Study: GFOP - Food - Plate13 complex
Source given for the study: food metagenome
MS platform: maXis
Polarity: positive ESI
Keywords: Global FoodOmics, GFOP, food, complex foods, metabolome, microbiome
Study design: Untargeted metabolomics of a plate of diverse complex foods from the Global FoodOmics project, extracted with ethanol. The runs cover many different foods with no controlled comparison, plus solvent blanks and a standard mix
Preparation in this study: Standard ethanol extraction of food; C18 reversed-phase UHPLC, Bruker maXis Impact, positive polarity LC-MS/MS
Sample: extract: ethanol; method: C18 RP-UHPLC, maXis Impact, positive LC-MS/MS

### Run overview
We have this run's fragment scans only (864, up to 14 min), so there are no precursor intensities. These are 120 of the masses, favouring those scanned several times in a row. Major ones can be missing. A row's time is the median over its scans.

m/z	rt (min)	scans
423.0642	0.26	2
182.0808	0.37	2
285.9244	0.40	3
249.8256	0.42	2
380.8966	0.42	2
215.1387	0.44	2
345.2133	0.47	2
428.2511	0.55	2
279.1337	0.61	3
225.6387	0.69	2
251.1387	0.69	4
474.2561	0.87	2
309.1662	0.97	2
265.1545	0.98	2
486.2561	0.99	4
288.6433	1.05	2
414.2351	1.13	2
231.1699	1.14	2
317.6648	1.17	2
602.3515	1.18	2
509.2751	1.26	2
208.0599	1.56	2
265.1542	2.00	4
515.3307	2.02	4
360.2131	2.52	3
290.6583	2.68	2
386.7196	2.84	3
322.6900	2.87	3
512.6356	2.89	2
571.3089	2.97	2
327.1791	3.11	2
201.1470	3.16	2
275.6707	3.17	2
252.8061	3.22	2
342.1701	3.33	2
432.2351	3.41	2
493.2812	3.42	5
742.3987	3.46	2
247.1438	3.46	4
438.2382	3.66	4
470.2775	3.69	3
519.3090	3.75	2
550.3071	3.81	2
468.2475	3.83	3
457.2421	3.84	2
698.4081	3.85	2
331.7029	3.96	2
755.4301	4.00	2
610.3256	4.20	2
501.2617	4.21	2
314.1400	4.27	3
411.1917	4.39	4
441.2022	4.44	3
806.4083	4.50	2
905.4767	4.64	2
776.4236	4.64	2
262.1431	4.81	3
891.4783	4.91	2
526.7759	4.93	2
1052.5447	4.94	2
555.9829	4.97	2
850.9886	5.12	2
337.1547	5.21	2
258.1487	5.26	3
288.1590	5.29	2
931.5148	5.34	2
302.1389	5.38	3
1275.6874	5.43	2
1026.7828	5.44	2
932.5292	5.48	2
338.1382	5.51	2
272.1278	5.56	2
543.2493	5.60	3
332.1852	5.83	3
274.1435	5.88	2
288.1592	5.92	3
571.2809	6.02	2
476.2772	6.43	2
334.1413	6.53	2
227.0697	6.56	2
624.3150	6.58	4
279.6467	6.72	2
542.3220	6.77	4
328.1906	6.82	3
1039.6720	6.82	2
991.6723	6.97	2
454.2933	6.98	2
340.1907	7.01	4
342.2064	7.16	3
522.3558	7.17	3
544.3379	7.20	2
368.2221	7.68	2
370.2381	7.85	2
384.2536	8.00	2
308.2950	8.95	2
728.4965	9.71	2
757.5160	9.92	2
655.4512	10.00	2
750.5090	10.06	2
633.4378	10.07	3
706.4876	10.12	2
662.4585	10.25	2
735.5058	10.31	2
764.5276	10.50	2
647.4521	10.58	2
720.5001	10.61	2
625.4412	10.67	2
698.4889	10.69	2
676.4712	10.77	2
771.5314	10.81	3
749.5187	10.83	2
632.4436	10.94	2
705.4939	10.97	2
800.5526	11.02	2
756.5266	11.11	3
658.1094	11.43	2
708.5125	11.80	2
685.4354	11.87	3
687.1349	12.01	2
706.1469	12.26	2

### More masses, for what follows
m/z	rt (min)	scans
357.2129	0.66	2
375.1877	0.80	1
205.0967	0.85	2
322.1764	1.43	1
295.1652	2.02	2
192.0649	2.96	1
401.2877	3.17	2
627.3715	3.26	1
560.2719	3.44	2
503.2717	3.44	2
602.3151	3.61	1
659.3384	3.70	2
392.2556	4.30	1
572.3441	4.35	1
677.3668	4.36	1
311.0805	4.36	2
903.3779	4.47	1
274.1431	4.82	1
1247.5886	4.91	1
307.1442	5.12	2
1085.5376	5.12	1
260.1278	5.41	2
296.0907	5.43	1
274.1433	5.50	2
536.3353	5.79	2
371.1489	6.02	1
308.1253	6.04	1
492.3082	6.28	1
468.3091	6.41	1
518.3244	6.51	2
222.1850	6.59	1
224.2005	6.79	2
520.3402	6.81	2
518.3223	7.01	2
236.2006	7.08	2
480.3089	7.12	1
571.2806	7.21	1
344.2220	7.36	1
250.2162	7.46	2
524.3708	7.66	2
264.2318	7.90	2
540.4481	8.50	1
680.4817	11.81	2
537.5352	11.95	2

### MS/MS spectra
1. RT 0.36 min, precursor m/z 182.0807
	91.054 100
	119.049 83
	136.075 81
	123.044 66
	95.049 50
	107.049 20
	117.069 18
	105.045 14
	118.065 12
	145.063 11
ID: [M+H]+ of Tyrosine (C9H11NO3); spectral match. NC(Cc1ccc(O)cc1)C(=O)O Isomers are not excluded.
Assigned peaks: 91.054: C7H7+ benzyl/tropylium; 95.049: C6H7O+ (loss of C3H5NO2); 107.049: C7H7O+ hydroxybenzyl; 118.065: C8H8N+ (loss of CH2O2 + H2O); 119.049: C8H7O+ (loss of CH5NO2); 123.044: C7H7O2+ (loss of C2H5NO); 136.075: C8H10NO+ tyrosine immonium

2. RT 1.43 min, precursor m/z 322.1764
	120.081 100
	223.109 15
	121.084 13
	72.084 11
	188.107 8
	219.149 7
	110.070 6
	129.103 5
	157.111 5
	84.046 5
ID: [M+H]+ of C16H23N3O4; probably Val-Phe-Gly, CC(C)C(N)C(=O)NC(Cc1ccccc1)C(=O)NCC(=O)O or a near isomer. (p = 0.71).
Assigned peaks: 110.070: C5H8N3+; 120.081: C8H10N+; 129.103: C6H13N2O+; 188.107: C12H14NO+; 219.149: C13H19N2O+; 223.109: C14H13N3+•

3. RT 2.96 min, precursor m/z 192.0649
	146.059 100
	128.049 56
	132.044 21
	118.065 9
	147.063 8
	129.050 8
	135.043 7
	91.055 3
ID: [M+H]+ of (2-oxo-2,3-dihydro-1H-indol-3-yl)acetic acid (C10H9NO3); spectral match. O=C(O)CC1C(O)=Nc2ccccc21 Alternative with the same formula: 2-oxo-1,2,3,4-tetrahydroquinoline-4-carboxylic acid (O=C1CC(C(=O)O)c2ccccc2N1).
Assigned peaks: 118.065: C8H8N+ (loss of C2H2O3); 128.049: C9H6N+ (loss of CH2O2 + H2O); 132.044: C8H6NO+ (loss of C2H4O2); 146.059: C9H8NO+ (loss of CH2O2)

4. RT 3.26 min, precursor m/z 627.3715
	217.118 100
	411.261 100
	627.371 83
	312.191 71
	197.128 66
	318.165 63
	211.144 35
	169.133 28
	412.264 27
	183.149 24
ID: Tentatively CCC(C)C(NC(=O)C1CCCN1C(=O)C(N)C(C)C)C(=O)NC(C(=O)N1CCCC1C(=O)NC(C(=O)O)C(C)O)C(C)O or a related isomer (C29H50N6O9, [M+H]+). (p = 0.52).
Candidates for C29H50N6O9 [M+H]+, with the chance of each: 0.38 CCC(C)C(NC(=O)C1CCCN1C(=O)C(N)C(C)C)C(=O)NC(C(=O)N1CCCC1C(=O)NC(C(=O)O)C(C)O)C(C)O; 0.04 CC(C)CC(NC(=O)C1CCCN1C(=O)C(N)C(C)C)C(=O)NC(C(=O)N1CCCC1C(=O)NC(C(=O)O)C(C)O)C(C)O (in silico); 0.58 none of these
Assigned peaks: 169.133: C9H17N2O+; 183.149: C10H19N2O+; 197.128: C10H17N2O2+; 211.144: C11H19N2O2+; 312.191: C15H26N3O4+; 318.165: C13H24N3O6+; 627.371: precursor

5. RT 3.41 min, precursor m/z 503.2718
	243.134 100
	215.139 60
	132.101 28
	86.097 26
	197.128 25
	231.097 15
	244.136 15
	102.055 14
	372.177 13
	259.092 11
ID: Tentatively CC(C)CC(N)C(=O)NC(CCC(=O)O)C(=O)NC(CCC(=O)O)C(=O)NC(CC(C)C)C(=O)O or a related isomer (C22H38N4O9, [M+H]+). (p = 0.52).
Candidates for C22H38N4O9 [M+H]+, with the chance of each: 0.34 CC(C)CC(N)C(=O)NC(CCC(=O)O)C(=O)NC(CCC(=O)O)C(=O)NC(CC(C)C)C(=O)O; 0.66 none of these
Assigned peaks: 86.097: C5H12N+; 102.055: C4H8NO2+; 132.101: C6H14NO2+; 197.128: C10H17N2O2+; 215.139: C10H19N2O3+; 231.097: C9H15N2O5+; 243.134: C11H19N2O4+; 259.092: C10H15N2O6+; 372.177: C16H26N3O7+

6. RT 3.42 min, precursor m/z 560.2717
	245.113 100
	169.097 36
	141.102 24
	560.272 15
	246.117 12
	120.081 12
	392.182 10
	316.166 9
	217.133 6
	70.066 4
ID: [M+H]+ of C27H37N5O8; probably CC(N)C(=O)N1CCCC1C(=O)NC(Cc1ccccc1)C(=O)N1CCCC1C(=O)NC(CCC(=O)O)C(=O)O or a near isomer. (p = 0.78). Class: Polypeptides.
Assigned peaks: 120.081: C8H10N+; 141.102: C7H13N2O+; 169.097: C8H13N2O2+; 217.133: C13H17N2O+; 245.113: C10H17N2O5+; 392.182: C19H26N3O6+; 560.272: precursor

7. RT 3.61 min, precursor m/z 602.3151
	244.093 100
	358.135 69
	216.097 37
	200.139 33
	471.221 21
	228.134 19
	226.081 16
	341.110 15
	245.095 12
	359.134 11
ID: Tentatively CC(C)CC(NC(=O)C(CC(C)C)NC(=O)C(CC(N)=O)NC(=O)C(CCC(=O)O)NC(=O)C(N)CC(N)=O)C(=O)O or a related isomer (C25H43N7O10, [M+H]+). (p = 0.52).
Candidates for C25H43N7O10 [M+H]+, with the chance of each: 0.18 CC(C)CC(NC(=O)C(CC(C)C)NC(=O)C(CC(N)=O)NC(=O)C(CCC(=O)O)NC(=O)C(N)CC(N)=O)C(=O)O; 0.03 CCC(C)C(NC(=O)C(CC(N)=O)NC(=O)C(CCC(=O)O)NC(=O)C(N)CC(N)=O)C(=O)NC(CC(C)C)C(=O)O (in silico); 0.79 none of these
Assigned peaks: 200.139: C9H18N3O2+; 216.097: C8H14N3O4+; 226.081: C9H12N3O4+; 228.134: C10H18N3O3+; 358.135: C13H20N5O7+; 359.134: C16H23O9+

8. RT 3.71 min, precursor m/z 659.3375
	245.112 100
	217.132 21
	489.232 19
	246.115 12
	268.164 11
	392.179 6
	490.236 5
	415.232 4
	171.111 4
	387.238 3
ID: [M+H]+ of C32H46N6O9; probably CC(NC(=O)C(N)C(C)C)C(=O)N1CCCC1C(=O)NC(Cc1ccccc1)C(=O)N1CCCC1C(=O)NC(CCC(=O)O)C(=O)O or a near isomer. (p = 0.80).
Assigned peaks: 245.112: C10H17N2O5+

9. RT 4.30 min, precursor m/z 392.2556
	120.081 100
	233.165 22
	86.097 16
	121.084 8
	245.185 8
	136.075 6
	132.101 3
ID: Tentatively Phe-Leu-Ile, CCC(C)C(NC(=O)C(CC(C)C)NC(=O)C(N)Cc1ccccc1)C(=O)O or a related isomer (C21H33N3O4, [M+H]+). (p = 0.53).
Assigned peaks: 120.081: C8H10N+; 136.075: C8H10NO+; 233.165: C14H21N2O+; 245.185: C12H25N2O3+

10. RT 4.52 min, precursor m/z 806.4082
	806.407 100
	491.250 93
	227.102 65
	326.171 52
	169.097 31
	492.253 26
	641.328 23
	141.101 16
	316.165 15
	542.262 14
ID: [M+H]+ of C41H55N7O10; probably CC(N)C(=O)N1CCCC1C(=O)NC(Cc1ccccc1)C(=O)N1CCCC1C(=O)NC(CCC(=O)O)C(=O)NC(C(=O)NC(Cc1ccccc1)C(=O)O)C(C)C or a near isomer. (p = 0.74).
Assigned peaks: 141.101: C7H13N2O+; 169.097: C8H13N2O2+; 227.102: C10H15N2O4+; 316.165: C17H22N3O3+; 806.407: precursor

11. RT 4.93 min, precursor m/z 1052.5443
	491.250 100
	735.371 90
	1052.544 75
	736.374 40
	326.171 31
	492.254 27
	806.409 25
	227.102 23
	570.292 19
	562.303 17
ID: Tentatively CC(NC(=O)C(NC(=O)C(N)Cc1ccccc1)C(C)C)C(=O)N1CCCC1C(=O)NC(Cc1ccccc1)C(=O)N1CCCC1C(=O)NC(CCC(=O)O)C(=O)NC(C(=O)NC(Cc1ccccc1)C(=O)O)C(C)C or a related isomer (C55H73N9O12, [M+H]+). (p = 0.67)

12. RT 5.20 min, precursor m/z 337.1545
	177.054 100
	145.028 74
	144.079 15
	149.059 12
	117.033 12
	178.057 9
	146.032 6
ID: Likely COc1cc(C=CC(=O)NCCc2c[nH]c3ccccc23)ccc1O (C20H20N2O3, [M+H]+). (p = 0.75).
Candidates for C20H20N2O3 [M+H]+, with the chance of each: 0.75 COc1cc(C=CC(=O)NCCc2c[nH]c3ccccc23)ccc1O; 0.25 none of these
Assigned peaks: 117.033: C8H5O+; 145.028: C9H5O2+; 149.059: C9H9O2+; 177.054: C10H9O3+ feruloyl acylium

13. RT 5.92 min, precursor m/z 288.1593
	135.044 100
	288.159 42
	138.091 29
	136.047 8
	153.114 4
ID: C17H21NO3, seen as [M+H]+. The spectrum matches Piperanine, c12cc(CCC=CC(=O)N3CCCCC3)ccc1OCO2 (MSI level 2).
Assigned peaks: 135.044: C8H7O2+ methylenedioxybenzyl or methoxybenzoyl; 138.091: C8H12NO+; 288.159: precursor

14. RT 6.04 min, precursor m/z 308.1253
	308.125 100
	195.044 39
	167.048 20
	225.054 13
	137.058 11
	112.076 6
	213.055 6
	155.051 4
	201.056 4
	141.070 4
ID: Likely Piperine, O=C(C=CC=Cc1ccc2c(c1)OCO2)N1CCCCC1 (C17H19NO3, [M+Na]+). Another ion of the same compound would help confirm this. (p = 0.86).
Assigned peaks: 112.076: C6H10NO+; 137.058: C8H9O2+; 141.070: C11H9+; 195.044: C13H7O2+; 213.055: C13H9O3+ (loss of C4H10NNa); 225.054: C14H9O3+; 308.125: precursor

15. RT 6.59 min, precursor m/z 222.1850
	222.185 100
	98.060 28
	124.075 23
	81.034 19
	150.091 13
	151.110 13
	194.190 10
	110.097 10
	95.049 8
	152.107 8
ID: Likely the lipid FA 10:2 amide of pyrrolidine (C14H23NO, [M+H]+). (p = 0.82).
Assigned peaks: 81.034: C5H5O+; 95.049: C6H7O+; 98.060: C5H8NO+; 110.097: C7H12N+; 124.075: C7H10NO+ (loss of C7H14); 150.091: C9H12NO+ (loss of C5H12); 152.107: C9H14NO+ (loss of C5H10); 194.190: C13H24N+ (loss of CO); 222.185: precursor

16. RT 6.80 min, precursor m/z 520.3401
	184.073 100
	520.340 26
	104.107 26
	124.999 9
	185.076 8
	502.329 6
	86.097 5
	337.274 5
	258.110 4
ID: lysophosphatidylcholine; LPC 18:2; C26H50NO7P; [M+H]+. The chain is known only by its carbons and double bonds.
Assigned peaks: 86.097: C5H12N+; 104.107: C5H14NO+; 124.999: C2H6O4P+; 184.073: C5H15NO4P+; 337.274: C21H37O3+; 502.329: C26H49NO6P+ (loss of H2O); 520.340: precursor

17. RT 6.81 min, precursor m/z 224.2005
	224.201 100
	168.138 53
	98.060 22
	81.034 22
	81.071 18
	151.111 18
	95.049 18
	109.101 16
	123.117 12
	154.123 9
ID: Likely the lipid FA 10:2 amide of isobutylamine (C14H25NO, [M+H]+). (p = 0.77).
Assigned peaks: 81.034: C5H5O+; 95.049: C6H7O+; 98.060: C5H8NO+; 109.101: C8H13+; 123.117: C9H15+; 151.111: C10H15O+ (loss of C4H11N); 154.123: C9H16NO+ (loss of C5H10); 168.138: C10H18NO+ (loss of C4H8); 224.201: precursor

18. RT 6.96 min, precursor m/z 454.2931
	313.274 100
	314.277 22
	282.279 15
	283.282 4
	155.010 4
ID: [M+H]+ of LPE 16:0, C21H44NO7P (rule-based lipid annotation). Branching and the place of the chain on the backbone are not determined.
Assigned peaks: 282.279: C18H36NO+; 313.274: C19H37O3+

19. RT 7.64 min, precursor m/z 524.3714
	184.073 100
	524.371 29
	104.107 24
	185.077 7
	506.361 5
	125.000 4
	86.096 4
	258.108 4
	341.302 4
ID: Level 3: LPC 18:0 | C26H54NO7P | [M+H]+. Branching and the place of the chain on the backbone are not determined.
Assigned peaks: 104.107: C5H14NO+; 184.073: C5H15NO4P+; 506.361: C26H53NO6P+ (loss of H2O); 524.371: precursor

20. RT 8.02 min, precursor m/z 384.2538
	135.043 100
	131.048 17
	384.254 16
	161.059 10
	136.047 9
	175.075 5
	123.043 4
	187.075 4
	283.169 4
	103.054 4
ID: C24H33NO3, seen as [M+H]+. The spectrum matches guineensine, CC(C)CNC(=O)C=CC=CCCCCCCC=Cc1ccc2c(c1)OCO2 (MSI level 2). Chain isomers are possible.
Assigned peaks: 103.054: C8H7+; 123.043: C7H7O2+; 131.048: C9H7O+; 135.043: C8H7O2+; 161.059: C10H9O2+; 175.075: C11H11O2+; 187.075: C12H11O2+; 283.169: C19H23O2+; 384.254: precursor

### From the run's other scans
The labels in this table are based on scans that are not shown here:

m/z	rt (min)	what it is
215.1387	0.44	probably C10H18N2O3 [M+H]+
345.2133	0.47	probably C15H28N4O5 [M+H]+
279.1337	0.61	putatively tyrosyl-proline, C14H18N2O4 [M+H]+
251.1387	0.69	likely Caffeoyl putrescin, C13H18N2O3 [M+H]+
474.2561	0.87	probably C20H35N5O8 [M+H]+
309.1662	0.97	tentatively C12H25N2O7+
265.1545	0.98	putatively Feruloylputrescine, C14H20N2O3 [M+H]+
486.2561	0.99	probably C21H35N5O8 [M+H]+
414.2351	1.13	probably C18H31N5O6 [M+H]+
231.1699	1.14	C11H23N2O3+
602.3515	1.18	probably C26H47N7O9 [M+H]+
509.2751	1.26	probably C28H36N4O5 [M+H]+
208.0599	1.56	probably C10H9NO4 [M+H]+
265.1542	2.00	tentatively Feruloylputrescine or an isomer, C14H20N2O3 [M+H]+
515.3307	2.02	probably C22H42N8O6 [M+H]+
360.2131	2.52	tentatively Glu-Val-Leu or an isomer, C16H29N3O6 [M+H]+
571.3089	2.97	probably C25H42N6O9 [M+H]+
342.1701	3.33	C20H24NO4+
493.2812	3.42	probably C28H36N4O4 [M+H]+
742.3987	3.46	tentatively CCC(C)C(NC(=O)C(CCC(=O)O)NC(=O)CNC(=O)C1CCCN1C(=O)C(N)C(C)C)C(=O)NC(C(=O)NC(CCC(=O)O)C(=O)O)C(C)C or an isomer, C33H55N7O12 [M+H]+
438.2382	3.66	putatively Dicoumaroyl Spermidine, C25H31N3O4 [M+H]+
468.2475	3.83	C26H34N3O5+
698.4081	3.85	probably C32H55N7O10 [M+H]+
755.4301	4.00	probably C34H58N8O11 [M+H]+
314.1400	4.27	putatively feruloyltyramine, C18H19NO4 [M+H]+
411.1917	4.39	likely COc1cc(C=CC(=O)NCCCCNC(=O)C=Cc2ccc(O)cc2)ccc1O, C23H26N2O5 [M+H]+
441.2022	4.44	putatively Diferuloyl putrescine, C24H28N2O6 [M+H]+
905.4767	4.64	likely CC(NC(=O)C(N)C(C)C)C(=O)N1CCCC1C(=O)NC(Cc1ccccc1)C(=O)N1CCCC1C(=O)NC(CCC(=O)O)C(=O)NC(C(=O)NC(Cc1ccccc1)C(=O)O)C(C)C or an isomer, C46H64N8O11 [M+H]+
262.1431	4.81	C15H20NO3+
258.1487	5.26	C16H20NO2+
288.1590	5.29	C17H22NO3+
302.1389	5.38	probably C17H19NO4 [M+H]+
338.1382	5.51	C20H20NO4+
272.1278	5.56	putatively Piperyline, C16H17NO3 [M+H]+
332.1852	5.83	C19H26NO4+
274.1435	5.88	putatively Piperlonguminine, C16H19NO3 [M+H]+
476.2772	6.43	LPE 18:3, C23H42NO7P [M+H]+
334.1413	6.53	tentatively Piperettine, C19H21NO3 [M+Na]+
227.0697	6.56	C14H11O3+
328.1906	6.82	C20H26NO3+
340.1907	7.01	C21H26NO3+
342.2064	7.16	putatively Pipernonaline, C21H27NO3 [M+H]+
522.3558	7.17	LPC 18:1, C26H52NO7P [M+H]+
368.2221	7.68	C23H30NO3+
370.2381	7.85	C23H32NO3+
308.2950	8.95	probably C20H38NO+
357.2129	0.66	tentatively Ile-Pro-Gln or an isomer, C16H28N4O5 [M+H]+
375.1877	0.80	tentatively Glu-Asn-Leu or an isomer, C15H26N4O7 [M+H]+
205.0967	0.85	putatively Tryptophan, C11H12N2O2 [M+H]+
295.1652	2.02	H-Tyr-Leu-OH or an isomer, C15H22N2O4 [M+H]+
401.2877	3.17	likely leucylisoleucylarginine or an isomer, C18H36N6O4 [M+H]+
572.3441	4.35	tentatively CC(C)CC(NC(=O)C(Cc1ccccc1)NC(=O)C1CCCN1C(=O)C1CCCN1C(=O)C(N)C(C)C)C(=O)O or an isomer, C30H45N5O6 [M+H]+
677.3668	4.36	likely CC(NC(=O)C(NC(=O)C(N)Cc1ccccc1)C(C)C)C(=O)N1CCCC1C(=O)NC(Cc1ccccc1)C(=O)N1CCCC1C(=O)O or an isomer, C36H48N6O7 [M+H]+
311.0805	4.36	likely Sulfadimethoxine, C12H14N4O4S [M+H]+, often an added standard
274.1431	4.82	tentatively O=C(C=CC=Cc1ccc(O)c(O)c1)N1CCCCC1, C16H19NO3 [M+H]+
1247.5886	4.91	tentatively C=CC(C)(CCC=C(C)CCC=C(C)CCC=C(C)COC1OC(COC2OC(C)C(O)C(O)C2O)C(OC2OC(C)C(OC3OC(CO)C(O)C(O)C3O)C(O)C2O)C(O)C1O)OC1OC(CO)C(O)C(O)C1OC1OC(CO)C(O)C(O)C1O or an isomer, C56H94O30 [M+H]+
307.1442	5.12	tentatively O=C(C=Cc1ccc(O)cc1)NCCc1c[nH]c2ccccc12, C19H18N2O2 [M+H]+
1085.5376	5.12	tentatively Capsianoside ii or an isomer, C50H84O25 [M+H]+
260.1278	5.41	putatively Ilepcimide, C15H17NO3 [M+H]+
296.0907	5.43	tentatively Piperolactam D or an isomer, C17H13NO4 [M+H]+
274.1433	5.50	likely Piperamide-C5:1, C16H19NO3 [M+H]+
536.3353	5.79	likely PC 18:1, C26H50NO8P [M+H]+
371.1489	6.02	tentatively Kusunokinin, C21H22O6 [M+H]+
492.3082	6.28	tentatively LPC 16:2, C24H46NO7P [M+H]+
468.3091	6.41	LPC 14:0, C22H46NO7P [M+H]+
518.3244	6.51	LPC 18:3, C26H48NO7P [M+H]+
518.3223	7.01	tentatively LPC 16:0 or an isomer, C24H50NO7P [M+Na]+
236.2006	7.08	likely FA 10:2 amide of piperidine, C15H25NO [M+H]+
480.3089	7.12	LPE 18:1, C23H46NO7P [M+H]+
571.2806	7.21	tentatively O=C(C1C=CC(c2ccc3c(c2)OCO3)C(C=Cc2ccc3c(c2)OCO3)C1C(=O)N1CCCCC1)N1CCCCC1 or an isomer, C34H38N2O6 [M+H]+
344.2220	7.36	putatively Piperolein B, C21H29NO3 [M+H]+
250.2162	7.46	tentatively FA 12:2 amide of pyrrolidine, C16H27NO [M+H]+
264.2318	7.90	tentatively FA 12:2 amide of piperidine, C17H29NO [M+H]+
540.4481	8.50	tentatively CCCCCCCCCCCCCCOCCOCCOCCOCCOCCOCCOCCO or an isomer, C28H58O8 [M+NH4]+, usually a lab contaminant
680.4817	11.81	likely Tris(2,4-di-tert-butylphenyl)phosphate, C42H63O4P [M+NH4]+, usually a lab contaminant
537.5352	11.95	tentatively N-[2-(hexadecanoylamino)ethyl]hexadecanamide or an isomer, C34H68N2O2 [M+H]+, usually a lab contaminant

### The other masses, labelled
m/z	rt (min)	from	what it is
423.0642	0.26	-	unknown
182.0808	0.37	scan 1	putatively Tyrosine, C9H11NO3 [M+H]+
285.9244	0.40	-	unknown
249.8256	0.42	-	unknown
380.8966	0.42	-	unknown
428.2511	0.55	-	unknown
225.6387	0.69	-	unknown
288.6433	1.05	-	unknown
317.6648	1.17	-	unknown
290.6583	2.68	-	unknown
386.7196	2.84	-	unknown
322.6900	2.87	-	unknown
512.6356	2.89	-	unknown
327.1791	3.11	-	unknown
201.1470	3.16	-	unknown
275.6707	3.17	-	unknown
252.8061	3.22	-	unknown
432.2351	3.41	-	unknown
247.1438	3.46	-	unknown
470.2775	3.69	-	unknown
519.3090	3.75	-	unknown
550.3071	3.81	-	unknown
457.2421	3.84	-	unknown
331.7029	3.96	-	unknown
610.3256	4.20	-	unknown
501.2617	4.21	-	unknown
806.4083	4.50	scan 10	likely CC(N)C(=O)N1CCCC1C(=O)NC(Cc1ccccc1)C(=O)N1CCCC1C(=O)NC(CCC(=O)O)C(=O)NC(C(=O)NC(Cc1ccccc1)C(=O)O)C(C)C or an isomer, C41H55N7O10 [M+H]+
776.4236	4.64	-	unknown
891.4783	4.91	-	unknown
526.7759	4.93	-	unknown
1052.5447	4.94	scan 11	tentatively CC(NC(=O)C(NC(=O)C(N)Cc1ccccc1)C(C)C)C(=O)N1CCCC1C(=O)NC(Cc1ccccc1)C(=O)N1CCCC1C(=O)NC(CCC(=O)O)C(=O)NC(C(=O)NC(Cc1ccccc1)C(=O)O)C(C)C or an isomer, C55H73N9O12 [M+H]+
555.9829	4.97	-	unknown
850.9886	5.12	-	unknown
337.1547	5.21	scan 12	likely COc1cc(C=CC(=O)NCCc2c[nH]c3ccccc23)ccc1O, C20H20N2O3 [M+H]+
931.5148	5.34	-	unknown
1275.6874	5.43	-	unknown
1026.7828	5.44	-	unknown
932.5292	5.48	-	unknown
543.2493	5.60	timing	probably [2M+H]+ of the molecule that gives 272.1278 (putatively Piperyline)
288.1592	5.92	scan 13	putatively Piperanine, C17H21NO3 [M+H]+
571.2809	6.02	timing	probably [2M+H]+ of the molecule that gives 308.1253 (likely Piperine)
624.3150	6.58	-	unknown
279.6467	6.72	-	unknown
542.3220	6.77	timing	probably [M+Na]+ of the molecule that gives 520.3402 (LPC 18:2)
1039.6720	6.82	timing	probably [2M+H]+ of the molecule that gives 520.3402 (LPC 18:2)
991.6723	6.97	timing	probably [2M+H]+ of the molecule that gives 518.3223 (tentatively LPC 16:0 or an isomer)
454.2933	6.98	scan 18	LPE 16:0, C21H44NO7P [M+H]+
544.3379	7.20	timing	probably [M+Na]+ of the molecule that gives 522.3558 (LPC 18:1)
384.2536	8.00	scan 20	putatively guineensine or an isomer, C24H33NO3 [M+H]+
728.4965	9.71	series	probably a PEG-type polymer or detergent, in a series 44.026 Da apart in neutral mass
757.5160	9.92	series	probably a PEG-type polymer or detergent, in a series 44.026 Da apart in neutral mass
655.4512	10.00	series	probably a PEG-type polymer or detergent, in a series 44.026 Da apart in neutral mass
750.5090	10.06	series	probably a PEG-type polymer or detergent, in a series 44.026 Da apart in neutral mass
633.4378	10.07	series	probably a PEG-type polymer or detergent, in a series 44.026 Da apart in neutral mass
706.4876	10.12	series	probably a PEG-type polymer or detergent, in a series 44.026 Da apart in neutral mass
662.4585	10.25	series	probably a PEG-type polymer or detergent, in a series 44.026 Da apart in neutral mass
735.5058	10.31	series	probably a PEG-type polymer or detergent, in a series 44.026 Da apart in neutral mass
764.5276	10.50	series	probably a PEG-type polymer or detergent, in a series 44.026 Da apart in neutral mass
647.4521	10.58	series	probably a PEG-type polymer or detergent, in a series 44.026 Da apart in neutral mass
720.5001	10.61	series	probably a PEG-type polymer or detergent, in a series 44.026 Da apart in neutral mass
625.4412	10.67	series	probably a PEG-type polymer or detergent, in a series 44.026 Da apart in neutral mass
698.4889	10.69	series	probably a PEG-type polymer or detergent, in a series 44.026 Da apart in neutral mass
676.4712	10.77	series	probably a PEG-type polymer or detergent, in a series 44.026 Da apart in neutral mass
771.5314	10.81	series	probably a PEG-type polymer or detergent, in a series 44.026 Da apart in neutral mass
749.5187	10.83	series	probably a PEG-type polymer or detergent, in a series 44.026 Da apart in neutral mass
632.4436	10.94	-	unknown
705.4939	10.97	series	probably a PEG-type polymer or detergent, in a series 44.026 Da apart in neutral mass
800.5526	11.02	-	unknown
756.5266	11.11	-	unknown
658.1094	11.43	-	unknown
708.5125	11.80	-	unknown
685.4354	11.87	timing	probably [M+Na]+ of the molecule that gives 680.4817 (likely Tris(2,4-di-tert-butylphenyl)phosphate), usually a lab contaminant
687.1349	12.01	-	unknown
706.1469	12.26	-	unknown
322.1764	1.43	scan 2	likely Val-Phe-Gly or an isomer, C16H23N3O4 [M+H]+
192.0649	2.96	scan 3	putatively (2-oxo-2,3-dihydro-1H-indol-3-yl)acetic acid or an isomer, C10H9NO3 [M+H]+
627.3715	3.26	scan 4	tentatively CCC(C)C(NC(=O)C1CCCN1C(=O)C(N)C(C)C)C(=O)NC(C(=O)N1CCCC1C(=O)NC(C(=O)O)C(C)O)C(C)O or an isomer, C29H50N6O9 [M+H]+
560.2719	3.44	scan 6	likely CC(N)C(=O)N1CCCC1C(=O)NC(Cc1ccccc1)C(=O)N1CCCC1C(=O)NC(CCC(=O)O)C(=O)O or an isomer, C27H37N5O8 [M+H]+
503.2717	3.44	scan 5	tentatively CC(C)CC(N)C(=O)NC(CCC(=O)O)C(=O)NC(CCC(=O)O)C(=O)NC(CC(C)C)C(=O)O or an isomer, C22H38N4O9 [M+H]+
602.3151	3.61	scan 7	tentatively CC(C)CC(NC(=O)C(CC(C)C)NC(=O)C(CC(N)=O)NC(=O)C(CCC(=O)O)NC(=O)C(N)CC(N)=O)C(=O)O or an isomer, C25H43N7O10 [M+H]+
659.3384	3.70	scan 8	likely CC(NC(=O)C(N)C(C)C)C(=O)N1CCCC1C(=O)NC(Cc1ccccc1)C(=O)N1CCCC1C(=O)NC(CCC(=O)O)C(=O)O or an isomer, C32H46N6O9 [M+H]+
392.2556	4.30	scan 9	tentatively Phe-Leu-Ile or an isomer, C21H33N3O4 [M+H]+
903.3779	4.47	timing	probably [2M+Na]+ of the molecule that gives 441.2022 (putatively Diferuloyl putrescine)
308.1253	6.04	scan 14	likely Piperine, C17H19NO3 [M+Na]+
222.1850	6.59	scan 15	likely FA 10:2 amide of pyrrolidine, C14H23NO [M+H]+
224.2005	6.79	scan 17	likely FA 10:2 amide of isobutylamine, C14H25NO [M+H]+
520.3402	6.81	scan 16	LPC 18:2, C26H50NO7P [M+H]+
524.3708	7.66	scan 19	LPC 18:0, C26H54NO7P [M+H]+

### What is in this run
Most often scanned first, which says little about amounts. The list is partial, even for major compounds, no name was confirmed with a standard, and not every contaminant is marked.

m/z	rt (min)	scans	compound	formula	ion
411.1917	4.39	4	likely COc1cc(C=CC(=O)NCCCCNC(=O)C=Cc2ccc(O)cc2)ccc1O	C23H26N2O5	[M+H]+
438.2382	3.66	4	putatively Dicoumaroyl Spermidine	C25H31N3O4	[M+H]+
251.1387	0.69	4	likely Caffeoyl putrescin	C13H18N2O3	[M+H]+
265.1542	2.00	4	tentatively Feruloylputrescine or an isomer	C14H20N2O3	[M+H]+
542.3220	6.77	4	LPC 18:2	C26H50NO7P	probably [M+Na]+
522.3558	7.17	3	LPC 18:1	C26H52NO7P	[M+H]+
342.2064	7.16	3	putatively Pipernonaline	C21H27NO3	[M+H]+
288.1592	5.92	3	putatively Piperanine	C17H21NO3	[M+H]+
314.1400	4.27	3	putatively feruloyltyramine	C18H19NO4	[M+H]+
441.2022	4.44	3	putatively Diferuloyl putrescine	C24H28N2O6	[M+H]+
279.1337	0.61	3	putatively tyrosyl-proline	C14H18N2O4	[M+H]+
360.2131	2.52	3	tentatively Glu-Val-Leu or an isomer	C16H29N3O6	[M+H]+
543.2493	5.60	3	putatively Piperyline	C16H17NO3	probably [2M+H]+
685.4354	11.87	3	likely Tris(2,4-di-tert-butylphenyl)phosphate, usually a lab contaminant	C42H63O4P	probably [M+Na]+
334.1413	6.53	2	tentatively Piperettine	C19H21NO3	[M+Na]+
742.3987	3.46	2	tentatively CCC(C)C(NC(=O)C(CCC(=O)O)NC(=O)CNC(=O)C1CCCN1C(=O)C(N)C(C)C)C(=O)NC(C(=O)NC(CCC(=O)O)C(=O)O)C(C)C or an isomer	C33H55N7O12	[M+H]+
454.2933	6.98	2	LPE 16:0	C21H44NO7P	[M+H]+
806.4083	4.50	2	likely CC(N)C(=O)N1CCCC1C(=O)NC(Cc1ccccc1)C(=O)N1CCCC1C(=O)NC(CCC(=O)O)C(=O)NC(C(=O)NC(Cc1ccccc1)C(=O)O)C(C)C or an isomer	C41H55N7O10	[M+H]+
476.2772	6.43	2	LPE 18:3	C23H42NO7P	[M+H]+
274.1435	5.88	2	putatively Piperlonguminine	C16H19NO3	[M+H]+
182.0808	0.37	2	putatively Tyrosine	C9H11NO3	[M+H]+
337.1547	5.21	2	likely COc1cc(C=CC(=O)NCCc2c[nH]c3ccccc23)ccc1O	C20H20N2O3	[M+H]+
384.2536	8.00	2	putatively guineensine or an isomer	C24H33NO3	[M+H]+
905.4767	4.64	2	likely CC(NC(=O)C(N)C(C)C)C(=O)N1CCCC1C(=O)NC(Cc1ccccc1)C(=O)N1CCCC1C(=O)NC(CCC(=O)O)C(=O)NC(C(=O)NC(Cc1ccccc1)C(=O)O)C(C)C or an isomer	C46H64N8O11	[M+H]+
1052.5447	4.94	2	tentatively CC(NC(=O)C(NC(=O)C(N)Cc1ccccc1)C(C)C)C(=O)N1CCCC1C(=O)NC(Cc1ccccc1)C(=O)N1CCCC1C(=O)NC(CCC(=O)O)C(=O)NC(C(=O)NC(Cc1ccccc1)C(=O)O)C(C)C or an isomer	C55H73N9O12	[M+H]+
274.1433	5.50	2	likely Piperamide-C5:1	C16H19NO3	[M+H]+
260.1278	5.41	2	putatively Ilepcimide	C15H17NO3	[M+H]+
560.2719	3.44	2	likely CC(N)C(=O)N1CCCC1C(=O)NC(Cc1ccccc1)C(=O)N1CCCC1C(=O)NC(CCC(=O)O)C(=O)O or an isomer	C27H37N5O8	[M+H]+
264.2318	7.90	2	tentatively FA 12:2 amide of piperidine	C17H29NO	[M+H]+
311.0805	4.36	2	likely Sulfadimethoxine, often an added standard	C12H14N4O4S	[M+H]+
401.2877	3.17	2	likely leucylisoleucylarginine or an isomer	C18H36N6O4	[M+H]+
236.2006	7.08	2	likely FA 10:2 amide of piperidine	C15H25NO	[M+H]+
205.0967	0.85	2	putatively Tryptophan	C11H12N2O2	[M+H]+
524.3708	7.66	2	LPC 18:0	C26H54NO7P	[M+H]+
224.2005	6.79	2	likely FA 10:2 amide of isobutylamine	C14H25NO	[M+H]+
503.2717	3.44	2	tentatively CC(C)CC(N)C(=O)NC(CCC(=O)O)C(=O)NC(CCC(=O)O)C(=O)NC(CC(C)C)C(=O)O or an isomer	C22H38N4O9	[M+H]+
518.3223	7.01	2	tentatively LPC 16:0 or an isomer	C24H50NO7P	[M+Na]+
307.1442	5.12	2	tentatively O=C(C=Cc1ccc(O)cc1)NCCc1c[nH]c2ccccc12	C19H18N2O2	[M+H]+
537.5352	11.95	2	tentatively N-[2-(hexadecanoylamino)ethyl]hexadecanamide or an isomer, usually a lab contaminant	C34H68N2O2	[M+H]+
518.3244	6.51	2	LPC 18:3	C26H48NO7P	[M+H]+
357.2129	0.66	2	tentatively Ile-Pro-Gln or an isomer	C16H28N4O5	[M+H]+
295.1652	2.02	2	H-Tyr-Leu-OH or an isomer	C15H22N2O4	[M+H]+
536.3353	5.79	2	likely PC 18:1	C26H50NO8P	[M+H]+
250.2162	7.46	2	tentatively FA 12:2 amide of pyrrolidine	C16H27NO	[M+H]+
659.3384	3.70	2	likely CC(NC(=O)C(N)C(C)C)C(=O)N1CCCC1C(=O)NC(Cc1ccccc1)C(=O)N1CCCC1C(=O)NC(CCC(=O)O)C(=O)O or an isomer	C32H46N6O9	[M+H]+
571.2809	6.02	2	likely Piperine	C17H19NO3	probably [2M+H]+
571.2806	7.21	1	tentatively O=C(C1C=CC(c2ccc3c(c2)OCO3)C(C=Cc2ccc3c(c2)OCO3)C1C(=O)N1CCCCC1)N1CCCCC1 or an isomer	C34H38N2O6	[M+H]+
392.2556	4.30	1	tentatively Phe-Leu-Ile or an isomer	C21H33N3O4	[M+H]+
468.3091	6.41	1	LPC 14:0	C22H46NO7P	[M+H]+
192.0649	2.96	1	putatively (2-oxo-2,3-dihydro-1H-indol-3-yl)acetic acid or an isomer	C10H9NO3	[M+H]+
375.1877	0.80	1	tentatively Glu-Asn-Leu or an isomer	C15H26N4O7	[M+H]+
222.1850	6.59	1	likely FA 10:2 amide of pyrrolidine	C14H23NO	[M+H]+
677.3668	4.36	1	likely CC(NC(=O)C(NC(=O)C(N)Cc1ccccc1)C(C)C)C(=O)N1CCCC1C(=O)NC(Cc1ccccc1)C(=O)N1CCCC1C(=O)O or an isomer	C36H48N6O7	[M+H]+
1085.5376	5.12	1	tentatively Capsianoside ii or an isomer	C50H84O25	[M+H]+
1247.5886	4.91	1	tentatively C=CC(C)(CCC=C(C)CCC=C(C)CCC=C(C)COC1OC(COC2OC(C)C(O)C(O)C2O)C(OC2OC(C)C(OC3OC(CO)C(O)C(O)C3O)C(O)C2O)C(O)C1O)OC1OC(CO)C(O)C(O)C1OC1OC(CO)C(O)C(O)C1O or an isomer	C56H94O30	[M+H]+
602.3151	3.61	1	tentatively CC(C)CC(NC(=O)C(CC(C)C)NC(=O)C(CC(N)=O)NC(=O)C(CCC(=O)O)NC(=O)C(N)CC(N)=O)C(=O)O or an isomer	C25H43N7O10	[M+H]+
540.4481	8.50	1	tentatively CCCCCCCCCCCCCCOCCOCCOCCOCCOCCOCCOCCO or an isomer, usually a lab contaminant	C28H58O8	[M+NH4]+
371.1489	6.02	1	tentatively Kusunokinin	C21H22O6	[M+H]+
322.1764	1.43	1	likely Val-Phe-Gly or an isomer	C16H23N3O4	[M+H]+
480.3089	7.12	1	LPE 18:1	C23H46NO7P	[M+H]+
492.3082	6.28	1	tentatively LPC 16:2	C24H46NO7P	[M+H]+
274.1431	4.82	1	tentatively O=C(C=CC=Cc1ccc(O)c(O)c1)N1CCCCC1	C16H19NO3	[M+H]+
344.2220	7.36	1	putatively Piperolein B	C21H29NO3	[M+H]+
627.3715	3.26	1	tentatively CCC(C)C(NC(=O)C1CCCN1C(=O)C(N)C(C)C)C(=O)NC(C(=O)N1CCCC1C(=O)NC(C(=O)O)C(C)O)C(C)O or an isomer	C29H50N6O9	[M+H]+
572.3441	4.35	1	tentatively CC(C)CC(NC(=O)C(Cc1ccccc1)NC(=O)C1CCCN1C(=O)C1CCCN1C(=O)C(N)C(C)C)C(=O)O or an isomer	C30H45N5O6	[M+H]+
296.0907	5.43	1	tentatively Piperolactam D or an isomer	C17H13NO4	[M+H]+